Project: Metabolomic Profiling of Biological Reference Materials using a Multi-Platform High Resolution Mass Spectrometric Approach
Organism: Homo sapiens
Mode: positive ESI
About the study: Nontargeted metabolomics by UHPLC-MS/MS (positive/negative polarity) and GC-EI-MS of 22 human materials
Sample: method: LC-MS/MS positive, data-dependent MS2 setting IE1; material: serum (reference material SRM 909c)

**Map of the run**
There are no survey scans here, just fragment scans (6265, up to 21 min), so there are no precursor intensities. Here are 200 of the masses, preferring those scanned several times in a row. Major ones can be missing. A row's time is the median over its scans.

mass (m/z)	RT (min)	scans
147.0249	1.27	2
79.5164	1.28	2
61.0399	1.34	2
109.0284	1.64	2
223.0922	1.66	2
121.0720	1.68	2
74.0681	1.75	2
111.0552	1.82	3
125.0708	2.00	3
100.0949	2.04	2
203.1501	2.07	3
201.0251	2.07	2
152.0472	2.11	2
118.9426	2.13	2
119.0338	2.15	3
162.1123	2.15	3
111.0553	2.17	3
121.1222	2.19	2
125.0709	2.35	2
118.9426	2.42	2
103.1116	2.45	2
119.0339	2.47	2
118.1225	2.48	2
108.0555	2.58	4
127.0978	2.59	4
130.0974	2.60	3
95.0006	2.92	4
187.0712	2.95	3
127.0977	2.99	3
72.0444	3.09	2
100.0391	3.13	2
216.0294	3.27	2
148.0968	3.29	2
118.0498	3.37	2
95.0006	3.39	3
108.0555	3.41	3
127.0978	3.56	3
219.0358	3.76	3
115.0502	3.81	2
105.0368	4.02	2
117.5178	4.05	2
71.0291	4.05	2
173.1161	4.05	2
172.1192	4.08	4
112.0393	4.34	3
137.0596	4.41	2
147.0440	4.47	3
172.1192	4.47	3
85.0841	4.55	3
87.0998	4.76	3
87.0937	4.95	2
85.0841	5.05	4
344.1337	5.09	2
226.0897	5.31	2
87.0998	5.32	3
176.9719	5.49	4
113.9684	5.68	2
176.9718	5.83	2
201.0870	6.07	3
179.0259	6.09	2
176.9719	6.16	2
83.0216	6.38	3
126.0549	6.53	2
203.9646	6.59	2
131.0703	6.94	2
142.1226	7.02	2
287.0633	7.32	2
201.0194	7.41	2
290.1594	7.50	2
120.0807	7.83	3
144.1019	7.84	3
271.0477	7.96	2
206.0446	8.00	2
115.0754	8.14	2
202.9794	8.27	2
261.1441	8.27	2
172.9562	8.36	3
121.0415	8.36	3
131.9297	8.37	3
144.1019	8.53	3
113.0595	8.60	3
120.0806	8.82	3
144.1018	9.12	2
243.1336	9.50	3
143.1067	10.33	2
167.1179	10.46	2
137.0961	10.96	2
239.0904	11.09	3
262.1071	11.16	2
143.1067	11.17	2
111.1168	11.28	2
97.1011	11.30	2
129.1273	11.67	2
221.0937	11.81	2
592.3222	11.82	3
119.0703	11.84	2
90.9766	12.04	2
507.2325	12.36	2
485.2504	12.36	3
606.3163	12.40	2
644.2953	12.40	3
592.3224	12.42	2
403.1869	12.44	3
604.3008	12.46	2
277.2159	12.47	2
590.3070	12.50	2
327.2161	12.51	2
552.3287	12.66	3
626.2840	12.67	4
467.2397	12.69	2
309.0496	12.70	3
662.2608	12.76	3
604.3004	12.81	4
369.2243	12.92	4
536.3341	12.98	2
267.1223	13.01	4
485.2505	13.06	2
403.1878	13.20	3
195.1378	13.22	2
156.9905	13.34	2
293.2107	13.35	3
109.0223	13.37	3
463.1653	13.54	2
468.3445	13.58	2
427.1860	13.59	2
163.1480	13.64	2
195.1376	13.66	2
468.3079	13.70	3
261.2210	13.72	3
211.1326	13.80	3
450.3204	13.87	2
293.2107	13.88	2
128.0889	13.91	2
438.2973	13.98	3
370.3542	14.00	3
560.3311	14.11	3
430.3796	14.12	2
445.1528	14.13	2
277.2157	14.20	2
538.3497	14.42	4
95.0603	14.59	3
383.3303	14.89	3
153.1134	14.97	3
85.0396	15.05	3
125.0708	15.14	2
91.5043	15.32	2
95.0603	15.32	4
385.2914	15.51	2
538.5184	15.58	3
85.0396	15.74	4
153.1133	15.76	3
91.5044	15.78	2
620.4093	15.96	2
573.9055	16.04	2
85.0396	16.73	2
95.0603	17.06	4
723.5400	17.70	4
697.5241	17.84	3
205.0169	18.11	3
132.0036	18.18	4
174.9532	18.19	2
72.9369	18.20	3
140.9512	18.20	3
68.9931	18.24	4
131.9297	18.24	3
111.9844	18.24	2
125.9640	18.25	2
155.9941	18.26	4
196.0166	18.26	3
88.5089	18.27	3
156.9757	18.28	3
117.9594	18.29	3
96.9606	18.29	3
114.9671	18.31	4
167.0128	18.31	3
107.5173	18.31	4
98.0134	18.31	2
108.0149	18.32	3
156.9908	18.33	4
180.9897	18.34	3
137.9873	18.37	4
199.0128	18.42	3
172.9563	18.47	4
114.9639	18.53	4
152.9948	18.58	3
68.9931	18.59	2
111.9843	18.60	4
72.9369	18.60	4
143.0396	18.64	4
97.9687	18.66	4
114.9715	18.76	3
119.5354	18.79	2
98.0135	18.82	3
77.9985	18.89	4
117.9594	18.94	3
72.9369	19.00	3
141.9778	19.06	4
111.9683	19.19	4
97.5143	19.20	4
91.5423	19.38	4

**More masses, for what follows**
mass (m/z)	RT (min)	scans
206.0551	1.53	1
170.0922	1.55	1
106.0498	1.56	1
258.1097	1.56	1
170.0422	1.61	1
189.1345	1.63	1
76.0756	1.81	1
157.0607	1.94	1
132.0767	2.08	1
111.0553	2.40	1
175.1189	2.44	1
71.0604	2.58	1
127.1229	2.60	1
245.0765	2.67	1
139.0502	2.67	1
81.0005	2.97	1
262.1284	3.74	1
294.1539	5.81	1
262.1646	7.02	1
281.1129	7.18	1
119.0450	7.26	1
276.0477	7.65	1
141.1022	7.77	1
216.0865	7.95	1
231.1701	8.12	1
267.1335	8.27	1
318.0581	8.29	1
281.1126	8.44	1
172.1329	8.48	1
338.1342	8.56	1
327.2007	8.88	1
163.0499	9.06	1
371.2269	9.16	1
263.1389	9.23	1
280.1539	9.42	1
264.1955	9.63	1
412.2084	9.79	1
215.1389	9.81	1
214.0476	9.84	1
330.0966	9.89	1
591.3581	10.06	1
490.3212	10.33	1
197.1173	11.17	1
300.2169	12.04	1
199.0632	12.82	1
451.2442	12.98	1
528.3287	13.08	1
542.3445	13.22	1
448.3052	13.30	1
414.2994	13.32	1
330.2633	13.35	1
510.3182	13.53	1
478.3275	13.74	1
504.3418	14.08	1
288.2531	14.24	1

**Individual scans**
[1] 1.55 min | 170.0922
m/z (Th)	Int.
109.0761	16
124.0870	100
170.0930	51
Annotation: Likely 1-Methyl-L-histidine, Cn1cnc(CC(N)C(=O)O)c1 (C7H11N3O2, [M+H]+).
Fragment ions: 109.0761: C6H9N2+ loss of CH3NO2; 124.0870: C6H10N3+ loss of CH2O2; 170.0930: C7H12N3O2+ (precursor)
Structure candidates for C7H11N3O2 [M+H]+, most likely first: 1-Methyl-L-histidine, Cn1cnc(CC(N)C(=O)O)c1 0.79; 3-methylhistidine, Cn1cncc1CC(N)C(=O)O 0.04; something else 0.17

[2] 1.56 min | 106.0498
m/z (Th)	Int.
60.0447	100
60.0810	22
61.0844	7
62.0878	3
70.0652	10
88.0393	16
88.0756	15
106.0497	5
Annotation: Likely SERINE, NC(CO)C(=O)O (C3H7NO3, [M+H]+). A better scan would help confirm this.
Fragment ions: 60.0447: C2H6NO+ loss of CH2O2; 88.0393: C3H6NO2+ loss of H2O; 106.0497: C3H8NO3+ (precursor)
Structure candidates for C3H7NO3 [M+H]+, most likely first: SERINE, NC(CO)C(=O)O 0.79; something else 0.21

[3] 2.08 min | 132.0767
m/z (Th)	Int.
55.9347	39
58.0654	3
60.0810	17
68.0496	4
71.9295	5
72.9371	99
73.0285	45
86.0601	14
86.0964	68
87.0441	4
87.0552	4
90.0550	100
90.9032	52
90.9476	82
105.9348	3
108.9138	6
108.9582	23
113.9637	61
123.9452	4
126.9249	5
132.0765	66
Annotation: Likely Creatine, CN(CC(=O)O)C(=N)N (C4H9N3O2, [M+H]+). Much of the strong signal is not assigned to this ion.

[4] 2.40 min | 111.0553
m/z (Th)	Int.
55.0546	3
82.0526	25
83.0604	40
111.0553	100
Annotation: Likely Imidazole-4-acetaldehyde, O=CCc1c[nH]cn1 (C5H6N2O, [M+H]+).
Fragment ions: 55.0546: C4H7+ loss of CN2O; 83.0604: C4H7N2+ loss of CO; 111.0553: C5H7N2O+ (precursor)
Structure candidates for C5H6N2O [M+H]+, most likely first: Imidazole-4-acetaldehyde, O=CCc1c[nH]cn1 0.74; something else 0.26

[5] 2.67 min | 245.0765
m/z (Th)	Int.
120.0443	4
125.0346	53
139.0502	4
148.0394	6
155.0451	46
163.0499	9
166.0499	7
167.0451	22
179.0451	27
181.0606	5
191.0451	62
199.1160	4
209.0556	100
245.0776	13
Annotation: Level 2: Pseudouridine | C9H12N2O6 | [M+H]+ | OCC1OC(c2cnc(O)nc2O)C(O)C1O.
Fragment ions: 120.0443: C7H6NO+ loss of C2H7NO5; 125.0346: C5H5N2O2+ loss of C4H8O4; 139.0502: C6H7N2O2+ loss of C3H6O4; 148.0394: C8H6NO2+; 155.0451: C6H7N2O3+ loss of C3H6O3; 163.0499: C8H7N2O2+; 166.0499: C8H8NO3+ loss of CH5NO3; 167.0451: C7H7N2O3+ loss of C2H6O3; 179.0451: C8H7N2O3+; 181.0606: C8H9N2O3+ loss of CH2O2 + H2O; 191.0451: C9H7N2O3+ loss of 3 H2O; 209.0556: C9H9N2O4+ loss of 2 H2O; 245.0776: C9H13N2O6+ (precursor)

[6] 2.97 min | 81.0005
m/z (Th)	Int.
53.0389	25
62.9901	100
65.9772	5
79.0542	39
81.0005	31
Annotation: Likely methanesulfinic acid, CS(=O)O (CH4O2S, [M+H]+).
Fragment ions: 62.9901: CH3OS+ loss of H2O; 81.0005: CH5O2S+ (precursor)
Structure candidates for CH4O2S [M+H]+, most likely first: methanesulfinic acid, CS(=O)O 0.71; something else 0.29

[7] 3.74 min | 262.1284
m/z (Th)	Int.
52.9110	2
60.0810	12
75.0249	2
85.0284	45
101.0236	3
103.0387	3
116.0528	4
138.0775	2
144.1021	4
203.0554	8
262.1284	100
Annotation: Lipid CAR 4:1;O2 (C11H19NO6, [M+H]+), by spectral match.
Fragment ions: 60.0810: C3H10N+; 85.0284: C4H5O2+ loss of C7H15NO4; 101.0236: C4H5O3+ loss of C7H15NO3; 103.0387: C4H7O3+ loss of C7H13NO3; 144.1021: C7H14NO2+ loss of C4H6O4; 203.0554: C8H11O6+ loss of C3H9N; 262.1284: C11H20NO6+ (precursor)

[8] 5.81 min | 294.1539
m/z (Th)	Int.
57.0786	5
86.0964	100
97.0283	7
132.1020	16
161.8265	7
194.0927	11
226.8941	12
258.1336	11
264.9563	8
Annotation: [M+H]+ of C12H23NO7; a weak lead is CC(C)CC(N)C(=O)OCC(O)C(O)C(O)C(O)C=O or something close to it.
Fragment ions: 86.0964: C5H12N+; 97.0283: C5H5O2+; 132.1020: C6H14NO2+ loss of C6H10O5; 258.1336: C12H20NO5+ loss of 2 H2O

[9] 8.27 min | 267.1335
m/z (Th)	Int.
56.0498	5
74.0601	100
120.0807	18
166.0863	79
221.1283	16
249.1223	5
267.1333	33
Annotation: H-Thr-Phe-OH, C13H18N2O4, [M+H]+, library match (level 2). SMILES c1cccc(CC(NC(=O)C(N)C(C)O)C(=O)O)c1 No standard was run, so an isomer is possible.
Fragment ions: 56.0498: C3H6N+; 74.0601: C3H8NO+ loss of C10H11NO3; 120.0807: C8H10N+ phenylalanine immonium; 166.0863: C9H12NO2+ from *NC(Cc1ccccc1)C(=O)O; 221.1283: C12H17N2O2+ loss of CH2O2; 267.1333: C13H19N2O4+ (precursor)

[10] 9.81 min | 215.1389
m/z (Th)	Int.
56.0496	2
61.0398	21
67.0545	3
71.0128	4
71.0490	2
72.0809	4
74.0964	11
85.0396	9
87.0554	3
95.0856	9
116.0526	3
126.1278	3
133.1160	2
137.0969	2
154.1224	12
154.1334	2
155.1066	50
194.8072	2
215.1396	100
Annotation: Tentatively Dethiobiotin, CC1NC(=O)NC1CCCCCC(=O)O (C10H18N2O3, [M+H]+).
Fragment ions: 67.0545: C5H7+ loss of C5H12N2O3; 71.0128: C3H3O2+ loss of C7H16N2O; 71.0490: C4H7O+ loss of C6H12N2O2; 72.0809: C4H10N+ loss of C6H9NO3; 74.0964: C4H12N+ loss of C6H7NO3; 85.0396: C3H5N2O+ loss of C7H14O2; 87.0554: C3H7N2O+ loss of C7H12O2; 95.0856: C7H11+ loss of C3H8N2O3; 126.1278: C8H16N+ loss of C2H3NO3; 137.0969: C9H13O+ loss of CH6N2O2; 154.1224: C9H16NO+ loss of CH3NO2; 155.1066: C9H15O2+ loss of CH4N2O; 215.1396: C10H19N2O3+ (precursor)
Structure candidates for C10H18N2O3 [M+H]+, most likely first: Dethiobiotin, CC1NC(=O)NC1CCCCCC(=O)O 0.57; something else 0.43

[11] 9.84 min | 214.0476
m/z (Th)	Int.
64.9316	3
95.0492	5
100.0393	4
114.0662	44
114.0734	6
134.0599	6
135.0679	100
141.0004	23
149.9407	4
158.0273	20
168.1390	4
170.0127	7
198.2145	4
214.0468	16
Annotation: Tentatively (2-oxo-2,3-dihydro-1H-indol-3-yl)acetic acid, O=C(O)CC1C(O)=Nc2ccccc21 (C10H9NO3, [M+Na]+). This ion alone may not settle the call.
Fragment ions: 95.0492: C6H7O+ loss of C4H2NNaO2; 100.0393: C4H6NO2+ loss of C6H3NaO; 134.0599: C8H8NO+ loss of C2HNaO2; 135.0679: C8H9NO+•; 214.0468: C10H9NNaO3+ (precursor)

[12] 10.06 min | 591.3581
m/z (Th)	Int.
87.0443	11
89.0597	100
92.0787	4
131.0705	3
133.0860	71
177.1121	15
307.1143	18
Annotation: Tentative: HO-PEG13-OH (C26H54O14, [M+H]+), OCCOCCOCCOCCOCCOCCOCCOCCOCCOCCOCCOCCOCCO, or a close isomer.
Fragment ions: 87.0443: C4H7O2+; 89.0597: C4H9O2+; 131.0705: C6H11O3+; 133.0860: C6H13O3+; 177.1121: C8H17O4+

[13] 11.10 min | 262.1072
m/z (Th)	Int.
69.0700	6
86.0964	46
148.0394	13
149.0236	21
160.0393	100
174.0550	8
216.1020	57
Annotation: [M+H-H2O]+ of C14H17NO5; a weak lead is 2-[[(1S)-1-carboxy-3-methylbutyl]carbamoyl]benzoic acid, CC(C)CC(NC(=O)c1ccccc1C(=O)O)C(=O)O or something close to it.
Fragment ions: 69.0700: C5H9+ loss of C9H7NO4; 148.0394: C8H6NO2+ loss of C6H10O2; 149.0236: C8H5O3+ loss of C6H11NO; 160.0393: C9H6NO2+ loss of C5H10O2; 174.0550: C10H8NO2+ loss of C4H8O2; 216.1020: C13H14NO2+ loss of CH2O2
Structure candidates for C14H17NO5 [M+H-H2O]+, most likely first: 2-[[(1S)-1-carboxy-3-methylbutyl]carbamoyl]benzoic acid, CC(C)CC(NC(=O)c1ccccc1C(=O)O)C(=O)O 0.41; something else 0.59

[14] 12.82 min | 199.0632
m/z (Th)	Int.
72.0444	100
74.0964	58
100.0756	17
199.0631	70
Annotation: Likely Monuron, CN(C)C(=O)Nc1ccc(Cl)cc1 (C9H11ClN2O, [M+H]+).
Fragment ions: 72.0444: C3H6NO+ loss of C6H6ClN; 100.0756: C5H10NO+ loss of C4H2ClN; 199.0631: C9H12ClN2O+ (precursor)
Structure candidates for C9H11ClN2O [M+H]+, most likely first: Monuron, CN(C)C(=O)Nc1ccc(Cl)cc1 0.75; 3-(3-chlorophenyl)-1,1-dimethylurea, CN(C)C(=O)Nc1cccc(Cl)c1 0.13; something else 0.12

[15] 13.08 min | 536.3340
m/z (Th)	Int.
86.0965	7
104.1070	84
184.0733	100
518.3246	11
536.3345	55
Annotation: A weak lead: LPC 18:2;O, C26H50NO8P, [M+H]+.
Fragment ions: 86.0965: C5H12N+; 104.1070: C5H14NO+; 184.0733: C5H15NO4P+; 518.3246: C26H49NO7P+ loss of H2O; 536.3345: C26H51NO8P+ (precursor)

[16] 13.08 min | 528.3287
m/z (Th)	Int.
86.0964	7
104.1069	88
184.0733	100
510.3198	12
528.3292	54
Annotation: A weak lead: LPC 16:0;O2, C24H50NO9P, [M+H]+.
Fragment ions: 86.0964: C5H12N+; 104.1069: C5H14NO+; 184.0733: C5H15NO4P+; 510.3198: C24H49NO8P+ loss of H2O; 528.3292: C24H51NO9P+ (precursor)

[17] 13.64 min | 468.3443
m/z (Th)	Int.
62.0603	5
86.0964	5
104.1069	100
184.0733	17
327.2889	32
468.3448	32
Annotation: Likely the lipid LPC O-15:0 (C23H50NO6P, [M+H]+).
Fragment ions: 62.0603: C2H8NO+; 86.0964: C5H12N+; 104.1069: C5H14NO+; 184.0733: C5H15NO4P+; 327.2889: C20H39O3+; 468.3448: C23H51NO6P+ (precursor)

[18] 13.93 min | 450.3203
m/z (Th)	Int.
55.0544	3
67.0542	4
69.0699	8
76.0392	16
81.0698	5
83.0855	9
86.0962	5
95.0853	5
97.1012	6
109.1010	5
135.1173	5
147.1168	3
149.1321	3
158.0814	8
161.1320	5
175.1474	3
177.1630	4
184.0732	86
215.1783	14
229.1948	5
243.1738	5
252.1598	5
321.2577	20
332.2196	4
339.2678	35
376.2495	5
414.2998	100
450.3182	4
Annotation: C26H43NO5, [M+H]+: glycodeoxycholic acid or an isomer (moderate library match). CC(CCC(=O)NCC(=O)O)C1CCC2C3CCC4CC(O)CCC4(C)C3CC(O)C12C.
Fragment ions: 76.0392: C2H6NO2+; 135.1173: C10H15+; 149.1321: C11H17+; 158.0814: C7H12NO3+; 161.1320: C12H17+; 229.1948: C17H25+; 252.1598: C14H22NO3+ loss of C12H22O2; 321.2577: C24H33+; 339.2678: C24H35O+; 414.2998: C26H40NO3+ loss of 2 H2O; 450.3182: C26H44NO5+ (precursor)

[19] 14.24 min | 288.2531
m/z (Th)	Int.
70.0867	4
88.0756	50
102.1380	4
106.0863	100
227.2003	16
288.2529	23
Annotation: [M+H]+ of C16H33NO3: Lauryl diethanolamide, CCCCCCCCCCCC(=O)N(CCO)CCO, or an isomer much like it. Likely class: Fatty Acyls.
Fragment ions: 88.0756: C4H10NO+; 106.0863: C4H12NO2+ loss of C12H22O; 227.2003: C14H27O2+ loss of C2H7NO; 288.2529: C16H34NO3+ (precursor)
Structure candidates for C16H33NO3 [M+H]+, most likely first: Lauryl diethanolamide, CCCCCCCCCCCC(=O)N(CCO)CCO 0.14; something else 0.86

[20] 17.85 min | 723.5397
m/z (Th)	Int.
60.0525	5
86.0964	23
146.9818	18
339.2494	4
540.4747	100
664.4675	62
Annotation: Lipid SM 34:2;O2 (C39H77N2O6P, [M+Na]+); chains and positions are not fixed.
Fragment ions: 86.0964: C5H12N+; 146.9818: C2H5NaO4P+; 540.4747: C34H63NNaO2+ loss of C5H14NO4P; 664.4675: C36H68NNaO6P+ loss of C3H9N

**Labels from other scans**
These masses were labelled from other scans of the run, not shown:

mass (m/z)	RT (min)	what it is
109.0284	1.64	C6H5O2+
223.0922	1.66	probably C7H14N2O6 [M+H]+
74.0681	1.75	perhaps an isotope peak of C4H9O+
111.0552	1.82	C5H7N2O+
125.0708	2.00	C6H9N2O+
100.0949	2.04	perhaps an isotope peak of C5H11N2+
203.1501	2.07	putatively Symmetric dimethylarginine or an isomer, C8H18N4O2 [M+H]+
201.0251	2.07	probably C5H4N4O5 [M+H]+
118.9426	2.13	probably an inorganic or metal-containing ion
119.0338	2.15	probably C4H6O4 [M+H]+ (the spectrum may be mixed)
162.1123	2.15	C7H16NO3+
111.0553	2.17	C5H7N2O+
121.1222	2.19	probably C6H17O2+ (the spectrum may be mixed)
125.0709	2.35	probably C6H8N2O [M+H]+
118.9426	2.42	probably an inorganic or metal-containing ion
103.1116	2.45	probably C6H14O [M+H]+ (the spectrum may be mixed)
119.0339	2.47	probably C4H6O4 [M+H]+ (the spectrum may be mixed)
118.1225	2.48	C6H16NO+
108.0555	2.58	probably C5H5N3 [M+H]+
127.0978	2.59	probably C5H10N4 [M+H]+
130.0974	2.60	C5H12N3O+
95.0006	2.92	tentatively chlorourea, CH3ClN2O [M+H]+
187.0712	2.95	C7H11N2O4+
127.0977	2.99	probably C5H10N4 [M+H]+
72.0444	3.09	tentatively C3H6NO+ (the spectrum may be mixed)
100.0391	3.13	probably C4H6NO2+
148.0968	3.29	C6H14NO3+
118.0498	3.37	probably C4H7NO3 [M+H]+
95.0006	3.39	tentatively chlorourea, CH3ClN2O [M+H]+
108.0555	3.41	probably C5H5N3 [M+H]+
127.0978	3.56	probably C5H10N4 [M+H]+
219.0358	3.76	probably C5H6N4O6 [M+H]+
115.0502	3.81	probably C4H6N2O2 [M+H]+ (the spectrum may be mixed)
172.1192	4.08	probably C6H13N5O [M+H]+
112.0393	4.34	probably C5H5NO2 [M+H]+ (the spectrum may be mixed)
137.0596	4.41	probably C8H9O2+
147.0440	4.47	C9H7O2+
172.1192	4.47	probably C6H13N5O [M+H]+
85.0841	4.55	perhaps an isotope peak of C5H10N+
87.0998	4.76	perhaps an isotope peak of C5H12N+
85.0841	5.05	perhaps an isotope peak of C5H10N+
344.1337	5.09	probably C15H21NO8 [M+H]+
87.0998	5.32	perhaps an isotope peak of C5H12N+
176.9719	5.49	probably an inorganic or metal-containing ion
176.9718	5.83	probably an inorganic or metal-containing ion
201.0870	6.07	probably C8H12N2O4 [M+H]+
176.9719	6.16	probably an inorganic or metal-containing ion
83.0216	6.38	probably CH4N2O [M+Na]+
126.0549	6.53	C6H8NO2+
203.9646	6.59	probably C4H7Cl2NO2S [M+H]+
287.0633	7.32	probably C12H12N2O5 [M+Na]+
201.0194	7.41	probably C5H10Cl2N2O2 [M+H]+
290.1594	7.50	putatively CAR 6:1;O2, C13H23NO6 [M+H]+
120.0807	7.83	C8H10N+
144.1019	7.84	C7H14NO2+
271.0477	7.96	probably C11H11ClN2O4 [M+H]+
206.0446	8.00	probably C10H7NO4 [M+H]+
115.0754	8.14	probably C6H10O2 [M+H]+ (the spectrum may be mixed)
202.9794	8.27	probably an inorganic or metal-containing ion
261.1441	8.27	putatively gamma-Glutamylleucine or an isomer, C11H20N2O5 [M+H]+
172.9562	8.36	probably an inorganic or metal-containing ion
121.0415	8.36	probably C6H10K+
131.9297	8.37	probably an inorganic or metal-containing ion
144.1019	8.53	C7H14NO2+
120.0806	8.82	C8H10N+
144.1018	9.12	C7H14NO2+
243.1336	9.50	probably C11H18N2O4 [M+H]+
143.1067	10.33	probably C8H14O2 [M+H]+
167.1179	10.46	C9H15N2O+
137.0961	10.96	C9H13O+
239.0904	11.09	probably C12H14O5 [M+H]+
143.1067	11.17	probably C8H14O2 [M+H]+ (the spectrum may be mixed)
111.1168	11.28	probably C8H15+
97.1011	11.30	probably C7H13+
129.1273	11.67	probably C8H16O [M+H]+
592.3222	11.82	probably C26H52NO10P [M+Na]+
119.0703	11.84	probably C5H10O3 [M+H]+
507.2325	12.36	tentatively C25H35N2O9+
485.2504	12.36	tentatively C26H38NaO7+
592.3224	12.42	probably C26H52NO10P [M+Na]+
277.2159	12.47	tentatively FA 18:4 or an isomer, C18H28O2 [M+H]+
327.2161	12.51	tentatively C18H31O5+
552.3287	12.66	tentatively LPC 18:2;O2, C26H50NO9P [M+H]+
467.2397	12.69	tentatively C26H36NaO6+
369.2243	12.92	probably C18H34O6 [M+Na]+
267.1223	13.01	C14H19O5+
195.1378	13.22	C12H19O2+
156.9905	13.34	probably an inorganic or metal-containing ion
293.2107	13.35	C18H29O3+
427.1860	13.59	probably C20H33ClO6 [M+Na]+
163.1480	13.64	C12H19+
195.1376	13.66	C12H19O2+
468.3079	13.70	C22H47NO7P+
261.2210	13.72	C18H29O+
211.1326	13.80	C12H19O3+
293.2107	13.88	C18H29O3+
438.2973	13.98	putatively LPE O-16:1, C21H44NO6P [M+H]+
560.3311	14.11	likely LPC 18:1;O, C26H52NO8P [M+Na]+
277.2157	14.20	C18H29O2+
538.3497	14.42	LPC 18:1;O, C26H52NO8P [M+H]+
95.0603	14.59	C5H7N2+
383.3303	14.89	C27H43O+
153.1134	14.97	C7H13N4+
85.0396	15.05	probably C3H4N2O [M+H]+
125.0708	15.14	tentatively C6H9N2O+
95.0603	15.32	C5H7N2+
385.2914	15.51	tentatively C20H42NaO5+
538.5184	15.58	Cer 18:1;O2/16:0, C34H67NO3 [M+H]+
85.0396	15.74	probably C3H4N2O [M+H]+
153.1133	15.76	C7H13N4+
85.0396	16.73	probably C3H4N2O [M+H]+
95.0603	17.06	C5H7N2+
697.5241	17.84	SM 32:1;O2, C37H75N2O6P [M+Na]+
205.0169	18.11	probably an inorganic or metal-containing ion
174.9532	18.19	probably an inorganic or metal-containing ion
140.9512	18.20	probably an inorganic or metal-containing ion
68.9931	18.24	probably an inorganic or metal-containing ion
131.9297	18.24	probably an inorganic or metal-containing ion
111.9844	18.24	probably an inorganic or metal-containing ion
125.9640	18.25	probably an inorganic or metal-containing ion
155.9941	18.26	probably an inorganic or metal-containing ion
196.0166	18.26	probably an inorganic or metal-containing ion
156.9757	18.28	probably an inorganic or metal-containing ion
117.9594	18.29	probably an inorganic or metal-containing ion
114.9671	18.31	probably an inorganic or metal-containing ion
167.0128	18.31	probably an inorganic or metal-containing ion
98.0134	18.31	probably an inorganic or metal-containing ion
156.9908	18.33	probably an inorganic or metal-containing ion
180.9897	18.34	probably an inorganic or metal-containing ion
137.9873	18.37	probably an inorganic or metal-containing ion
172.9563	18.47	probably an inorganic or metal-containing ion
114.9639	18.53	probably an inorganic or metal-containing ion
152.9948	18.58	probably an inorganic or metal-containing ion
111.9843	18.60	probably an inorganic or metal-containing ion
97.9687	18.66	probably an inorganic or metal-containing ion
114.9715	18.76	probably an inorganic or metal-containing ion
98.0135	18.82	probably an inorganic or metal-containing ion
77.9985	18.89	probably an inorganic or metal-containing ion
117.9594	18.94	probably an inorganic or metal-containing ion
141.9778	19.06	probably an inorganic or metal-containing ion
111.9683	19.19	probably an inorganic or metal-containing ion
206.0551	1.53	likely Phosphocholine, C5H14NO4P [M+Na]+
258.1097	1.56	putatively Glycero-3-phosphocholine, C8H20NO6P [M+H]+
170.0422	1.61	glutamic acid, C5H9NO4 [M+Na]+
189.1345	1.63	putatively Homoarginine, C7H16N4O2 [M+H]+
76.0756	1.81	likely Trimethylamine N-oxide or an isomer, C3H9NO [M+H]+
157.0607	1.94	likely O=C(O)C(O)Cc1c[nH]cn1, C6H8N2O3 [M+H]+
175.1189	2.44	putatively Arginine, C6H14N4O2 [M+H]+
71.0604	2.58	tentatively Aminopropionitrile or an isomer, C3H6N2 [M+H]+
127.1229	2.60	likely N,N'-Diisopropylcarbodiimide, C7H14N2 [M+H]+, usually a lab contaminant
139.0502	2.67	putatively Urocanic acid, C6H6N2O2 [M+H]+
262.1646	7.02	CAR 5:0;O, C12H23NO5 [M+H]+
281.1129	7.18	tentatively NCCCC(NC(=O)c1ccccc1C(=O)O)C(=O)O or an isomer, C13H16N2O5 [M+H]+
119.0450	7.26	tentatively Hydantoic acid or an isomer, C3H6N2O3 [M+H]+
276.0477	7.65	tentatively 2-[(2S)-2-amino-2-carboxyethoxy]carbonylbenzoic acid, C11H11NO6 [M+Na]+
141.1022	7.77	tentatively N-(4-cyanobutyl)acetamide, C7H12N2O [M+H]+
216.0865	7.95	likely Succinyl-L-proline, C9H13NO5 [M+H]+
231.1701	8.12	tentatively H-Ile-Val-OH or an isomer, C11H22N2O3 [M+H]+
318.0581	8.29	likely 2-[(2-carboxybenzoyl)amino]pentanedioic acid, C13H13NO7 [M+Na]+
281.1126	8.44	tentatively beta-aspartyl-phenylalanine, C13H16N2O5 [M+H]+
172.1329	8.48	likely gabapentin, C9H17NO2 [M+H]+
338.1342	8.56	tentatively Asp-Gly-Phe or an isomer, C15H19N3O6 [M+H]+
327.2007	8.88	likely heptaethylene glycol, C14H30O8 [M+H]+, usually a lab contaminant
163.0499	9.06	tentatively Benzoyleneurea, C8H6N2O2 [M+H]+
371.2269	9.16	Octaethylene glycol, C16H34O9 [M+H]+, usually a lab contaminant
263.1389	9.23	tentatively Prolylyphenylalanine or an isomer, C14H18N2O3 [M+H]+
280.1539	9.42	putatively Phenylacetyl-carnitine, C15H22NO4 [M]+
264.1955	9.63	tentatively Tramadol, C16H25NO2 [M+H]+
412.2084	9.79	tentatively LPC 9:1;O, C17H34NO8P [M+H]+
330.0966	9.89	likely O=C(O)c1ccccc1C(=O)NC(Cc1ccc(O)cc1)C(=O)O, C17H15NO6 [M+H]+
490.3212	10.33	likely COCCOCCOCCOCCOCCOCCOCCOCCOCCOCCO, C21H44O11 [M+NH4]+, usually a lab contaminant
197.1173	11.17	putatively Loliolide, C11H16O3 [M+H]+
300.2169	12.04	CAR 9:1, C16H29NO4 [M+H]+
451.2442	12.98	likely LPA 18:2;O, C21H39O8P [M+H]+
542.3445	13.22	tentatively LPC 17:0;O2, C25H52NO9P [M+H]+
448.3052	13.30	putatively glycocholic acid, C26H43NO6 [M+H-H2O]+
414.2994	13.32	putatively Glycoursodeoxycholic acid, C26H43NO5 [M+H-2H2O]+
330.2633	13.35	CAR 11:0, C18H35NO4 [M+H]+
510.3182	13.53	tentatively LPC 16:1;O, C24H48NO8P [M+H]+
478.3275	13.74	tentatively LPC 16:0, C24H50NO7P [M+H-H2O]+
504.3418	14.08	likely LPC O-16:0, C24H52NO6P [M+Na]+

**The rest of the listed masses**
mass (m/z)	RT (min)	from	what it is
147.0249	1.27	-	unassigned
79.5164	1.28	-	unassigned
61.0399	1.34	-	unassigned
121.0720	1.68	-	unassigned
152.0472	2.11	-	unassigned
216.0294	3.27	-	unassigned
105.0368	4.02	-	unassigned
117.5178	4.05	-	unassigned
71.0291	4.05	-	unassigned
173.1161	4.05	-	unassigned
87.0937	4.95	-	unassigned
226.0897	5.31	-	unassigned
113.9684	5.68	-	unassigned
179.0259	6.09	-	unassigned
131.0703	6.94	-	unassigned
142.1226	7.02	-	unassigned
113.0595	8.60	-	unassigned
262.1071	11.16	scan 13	tentatively 2-[[(1S)-1-carboxy-3-methylbutyl]carbamoyl]benzoic acid or an isomer, C14H17NO5 [M+H-H2O]+
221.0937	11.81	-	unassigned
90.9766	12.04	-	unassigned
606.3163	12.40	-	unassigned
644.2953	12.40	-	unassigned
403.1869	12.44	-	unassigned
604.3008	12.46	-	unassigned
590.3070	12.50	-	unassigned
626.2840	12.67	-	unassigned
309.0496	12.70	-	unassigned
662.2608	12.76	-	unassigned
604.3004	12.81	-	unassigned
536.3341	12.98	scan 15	tentatively LPC 18:2;O, C26H50NO8P [M+H]+
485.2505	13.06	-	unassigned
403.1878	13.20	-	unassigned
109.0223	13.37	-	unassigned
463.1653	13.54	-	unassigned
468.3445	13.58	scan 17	likely LPC O-15:0, C23H50NO6P [M+H]+
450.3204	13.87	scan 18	tentatively glycodeoxycholic acid or an isomer, C26H43NO5 [M+H]+
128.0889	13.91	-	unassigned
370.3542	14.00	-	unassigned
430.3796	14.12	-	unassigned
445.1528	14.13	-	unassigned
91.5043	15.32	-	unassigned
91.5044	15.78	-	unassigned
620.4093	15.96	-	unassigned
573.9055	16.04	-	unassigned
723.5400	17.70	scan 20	SM 34:2;O2, C39H77N2O6P [M+Na]+
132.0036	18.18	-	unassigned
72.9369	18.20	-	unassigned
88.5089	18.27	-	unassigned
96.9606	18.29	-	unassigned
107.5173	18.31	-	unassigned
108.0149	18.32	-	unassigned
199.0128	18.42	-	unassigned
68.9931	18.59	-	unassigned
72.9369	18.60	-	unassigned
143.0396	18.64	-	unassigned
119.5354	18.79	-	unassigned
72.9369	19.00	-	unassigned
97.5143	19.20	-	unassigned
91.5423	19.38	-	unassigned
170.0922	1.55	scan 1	likely 1-Methyl-L-histidine, C7H11N3O2 [M+H]+
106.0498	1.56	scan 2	likely SERINE, C3H7NO3 [M+H]+
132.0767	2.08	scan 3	likely Creatine, C4H9N3O2 [M+H]+ (the spectrum may be mixed)
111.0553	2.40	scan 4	likely Imidazole-4-acetaldehyde, C5H6N2O [M+H]+
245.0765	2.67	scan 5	putatively Pseudouridine, C9H12N2O6 [M+H]+
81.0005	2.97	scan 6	likely methanesulfinic acid, CH4O2S [M+H]+
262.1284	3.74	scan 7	putatively CAR 4:1;O2, C11H19NO6 [M+H]+
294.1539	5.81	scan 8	tentatively CC(C)CC(N)C(=O)OCC(O)C(O)C(O)C(O)C=O or an isomer, C12H23NO7 [M+H]+
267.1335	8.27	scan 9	putatively H-Thr-Phe-OH, C13H18N2O4 [M+H]+
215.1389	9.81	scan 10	tentatively Dethiobiotin, C10H18N2O3 [M+H]+
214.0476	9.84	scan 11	tentatively (2-oxo-2,3-dihydro-1H-indol-3-yl)acetic acid, C10H9NO3 [M+Na]+
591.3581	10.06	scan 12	tentatively HO-PEG13-OH or an isomer, C26H54O14 [M+H]+, usually a lab contaminant
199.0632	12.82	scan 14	likely Monuron, C9H11ClN2O [M+H]+
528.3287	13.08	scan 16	tentatively LPC 16:0;O2, C24H50NO9P [M+H]+
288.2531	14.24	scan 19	Lauryl diethanolamide or an isomer, C16H33NO3 [M+H]+, usually a lab contaminant

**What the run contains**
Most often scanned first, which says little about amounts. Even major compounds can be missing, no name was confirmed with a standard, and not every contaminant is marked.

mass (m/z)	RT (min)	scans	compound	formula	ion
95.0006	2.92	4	tentatively chlorourea	CH3ClN2O	[M+H]+
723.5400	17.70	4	SM 34:2;O2	C39H77N2O6P	[M+Na]+
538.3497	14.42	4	LPC 18:1;O	C26H52NO8P	[M+H]+
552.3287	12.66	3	tentatively LPC 18:2;O2	C26H50NO9P	[M+H]+
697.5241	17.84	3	SM 32:1;O2	C37H75N2O6P	[M+Na]+
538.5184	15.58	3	Cer 18:1;O2/16:0	C34H67NO3	[M+H]+
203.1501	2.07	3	putatively Symmetric dimethylarginine or an isomer	C8H18N4O2	[M+H]+
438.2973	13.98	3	putatively LPE O-16:1	C21H44NO6P	[M+H]+
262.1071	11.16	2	tentatively 2-[[(1S)-1-carboxy-3-methylbutyl]carbamoyl]benzoic acid or an isomer	C14H17NO5	[M+H-H2O]+
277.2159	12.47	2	tentatively FA 18:4 or an isomer	C18H28O2	[M+H]+
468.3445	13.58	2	likely LPC O-15:0	C23H50NO6P	[M+H]+
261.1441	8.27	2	putatively gamma-Glutamylleucine or an isomer	C11H20N2O5	[M+H]+
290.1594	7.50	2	putatively CAR 6:1;O2	C13H23NO6	[M+H]+
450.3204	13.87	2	tentatively glycodeoxycholic acid or an isomer	C26H43NO5	[M+H]+
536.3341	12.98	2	tentatively LPC 18:2;O	C26H50NO8P	[M+H]+
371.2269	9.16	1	Octaethylene glycol, usually a lab contaminant	C16H34O9	[M+H]+
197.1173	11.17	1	putatively Loliolide	C11H16O3	[M+H]+
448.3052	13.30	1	putatively glycocholic acid	C26H43NO6	[M+H-H2O]+
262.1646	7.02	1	CAR 5:0;O	C12H23NO5	[M+H]+
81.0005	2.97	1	likely methanesulfinic acid	CH4O2S	[M+H]+
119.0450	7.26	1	tentatively Hydantoic acid or an isomer	C3H6N2O3	[M+H]+
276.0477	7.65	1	tentatively 2-[(2S)-2-amino-2-carboxyethoxy]carbonylbenzoic acid	C11H11NO6	[M+Na]+
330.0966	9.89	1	likely O=C(O)c1ccccc1C(=O)NC(Cc1ccc(O)cc1)C(=O)O	C17H15NO6	[M+H]+
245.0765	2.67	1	putatively Pseudouridine	C9H12N2O6	[M+H]+
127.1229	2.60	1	likely N,N'-Diisopropylcarbodiimide, usually a lab contaminant	C7H14N2	[M+H]+
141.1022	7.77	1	tentatively N-(4-cyanobutyl)acetamide	C7H12N2O	[M+H]+
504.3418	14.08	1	likely LPC O-16:0	C24H52NO6P	[M+Na]+
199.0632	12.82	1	likely Monuron	C9H11ClN2O	[M+H]+
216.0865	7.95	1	likely Succinyl-L-proline	C9H13NO5	[M+H]+
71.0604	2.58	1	tentatively Aminopropionitrile or an isomer	C3H6N2	[M+H]+
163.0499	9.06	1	tentatively Benzoyleneurea	C8H6N2O2	[M+H]+
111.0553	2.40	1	likely Imidazole-4-acetaldehyde	C5H6N2O	[M+H]+
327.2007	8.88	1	likely heptaethylene glycol, usually a lab contaminant	C14H30O8	[M+H]+
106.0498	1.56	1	likely SERINE	C3H7NO3	[M+H]+
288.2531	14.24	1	Lauryl diethanolamide or an isomer, usually a lab contaminant	C16H33NO3	[M+H]+
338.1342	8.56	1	tentatively Asp-Gly-Phe or an isomer	C15H19N3O6	[M+H]+
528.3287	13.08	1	tentatively LPC 16:0;O2	C24H50NO9P	[M+H]+
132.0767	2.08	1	likely Creatine (the spectrum may be mixed)	C4H9N3O2	[M+H]+
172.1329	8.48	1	likely gabapentin	C9H17NO2	[M+H]+
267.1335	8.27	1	putatively H-Thr-Phe-OH	C13H18N2O4	[M+H]+
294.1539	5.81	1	tentatively CC(C)CC(N)C(=O)OCC(O)C(O)C(O)C(O)C=O or an isomer	C12H23NO7	[M+H]+
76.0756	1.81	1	likely Trimethylamine N-oxide or an isomer	C3H9NO	[M+H]+
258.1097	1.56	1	putatively Glycero-3-phosphocholine	C8H20NO6P	[M+H]+
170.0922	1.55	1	likely 1-Methyl-L-histidine	C7H11N3O2	[M+H]+
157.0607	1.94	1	likely O=C(O)C(O)Cc1c[nH]cn1	C6H8N2O3	[M+H]+
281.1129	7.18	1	tentatively NCCCC(NC(=O)c1ccccc1C(=O)O)C(=O)O or an isomer	C13H16N2O5	[M+H]+
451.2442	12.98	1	likely LPA 18:2;O	C21H39O8P	[M+H]+
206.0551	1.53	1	likely Phosphocholine	C5H14NO4P	[M+Na]+
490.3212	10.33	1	likely COCCOCCOCCOCCOCCOCCOCCOCCOCCOCCO, usually a lab contaminant	C21H44O11	[M+NH4]+
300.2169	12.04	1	CAR 9:1	C16H29NO4	[M+H]+
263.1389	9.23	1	tentatively Prolylyphenylalanine or an isomer	C14H18N2O3	[M+H]+
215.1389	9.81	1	tentatively Dethiobiotin	C10H18N2O3	[M+H]+
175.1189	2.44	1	putatively Arginine	C6H14N4O2	[M+H]+
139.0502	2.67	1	putatively Urocanic acid	C6H6N2O2	[M+H]+
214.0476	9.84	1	tentatively (2-oxo-2,3-dihydro-1H-indol-3-yl)acetic acid	C10H9NO3	[M+Na]+
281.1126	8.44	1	tentatively beta-aspartyl-phenylalanine	C13H16N2O5	[M+H]+
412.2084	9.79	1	tentatively LPC 9:1;O	C17H34NO8P	[M+H]+
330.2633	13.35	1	CAR 11:0	C18H35NO4	[M+H]+
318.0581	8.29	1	likely 2-[(2-carboxybenzoyl)amino]pentanedioic acid	C13H13NO7	[M+Na]+
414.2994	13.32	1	putatively Glycoursodeoxycholic acid	C26H43NO5	[M+H-2H2O]+
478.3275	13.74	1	tentatively LPC 16:0	C24H50NO7P	[M+H-H2O]+
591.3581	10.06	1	tentatively HO-PEG13-OH or an isomer, usually a lab contaminant	C26H54O14	[M+H]+
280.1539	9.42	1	putatively Phenylacetyl-carnitine	C15H22NO4	[M]+
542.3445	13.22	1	tentatively LPC 17:0;O2	C25H52NO9P	[M+H]+
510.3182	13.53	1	tentatively LPC 16:1;O	C24H48NO8P	[M+H]+
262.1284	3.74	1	putatively CAR 4:1;O2	C11H19NO6	[M+H]+
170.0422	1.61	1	glutamic acid	C5H9NO4	[M+Na]+
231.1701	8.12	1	tentatively H-Ile-Val-OH or an isomer	C11H22N2O3	[M+H]+
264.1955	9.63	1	tentatively Tramadol	C16H25NO2	[M+H]+
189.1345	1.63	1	putatively Homoarginine	C7H16N4O2	[M+H]+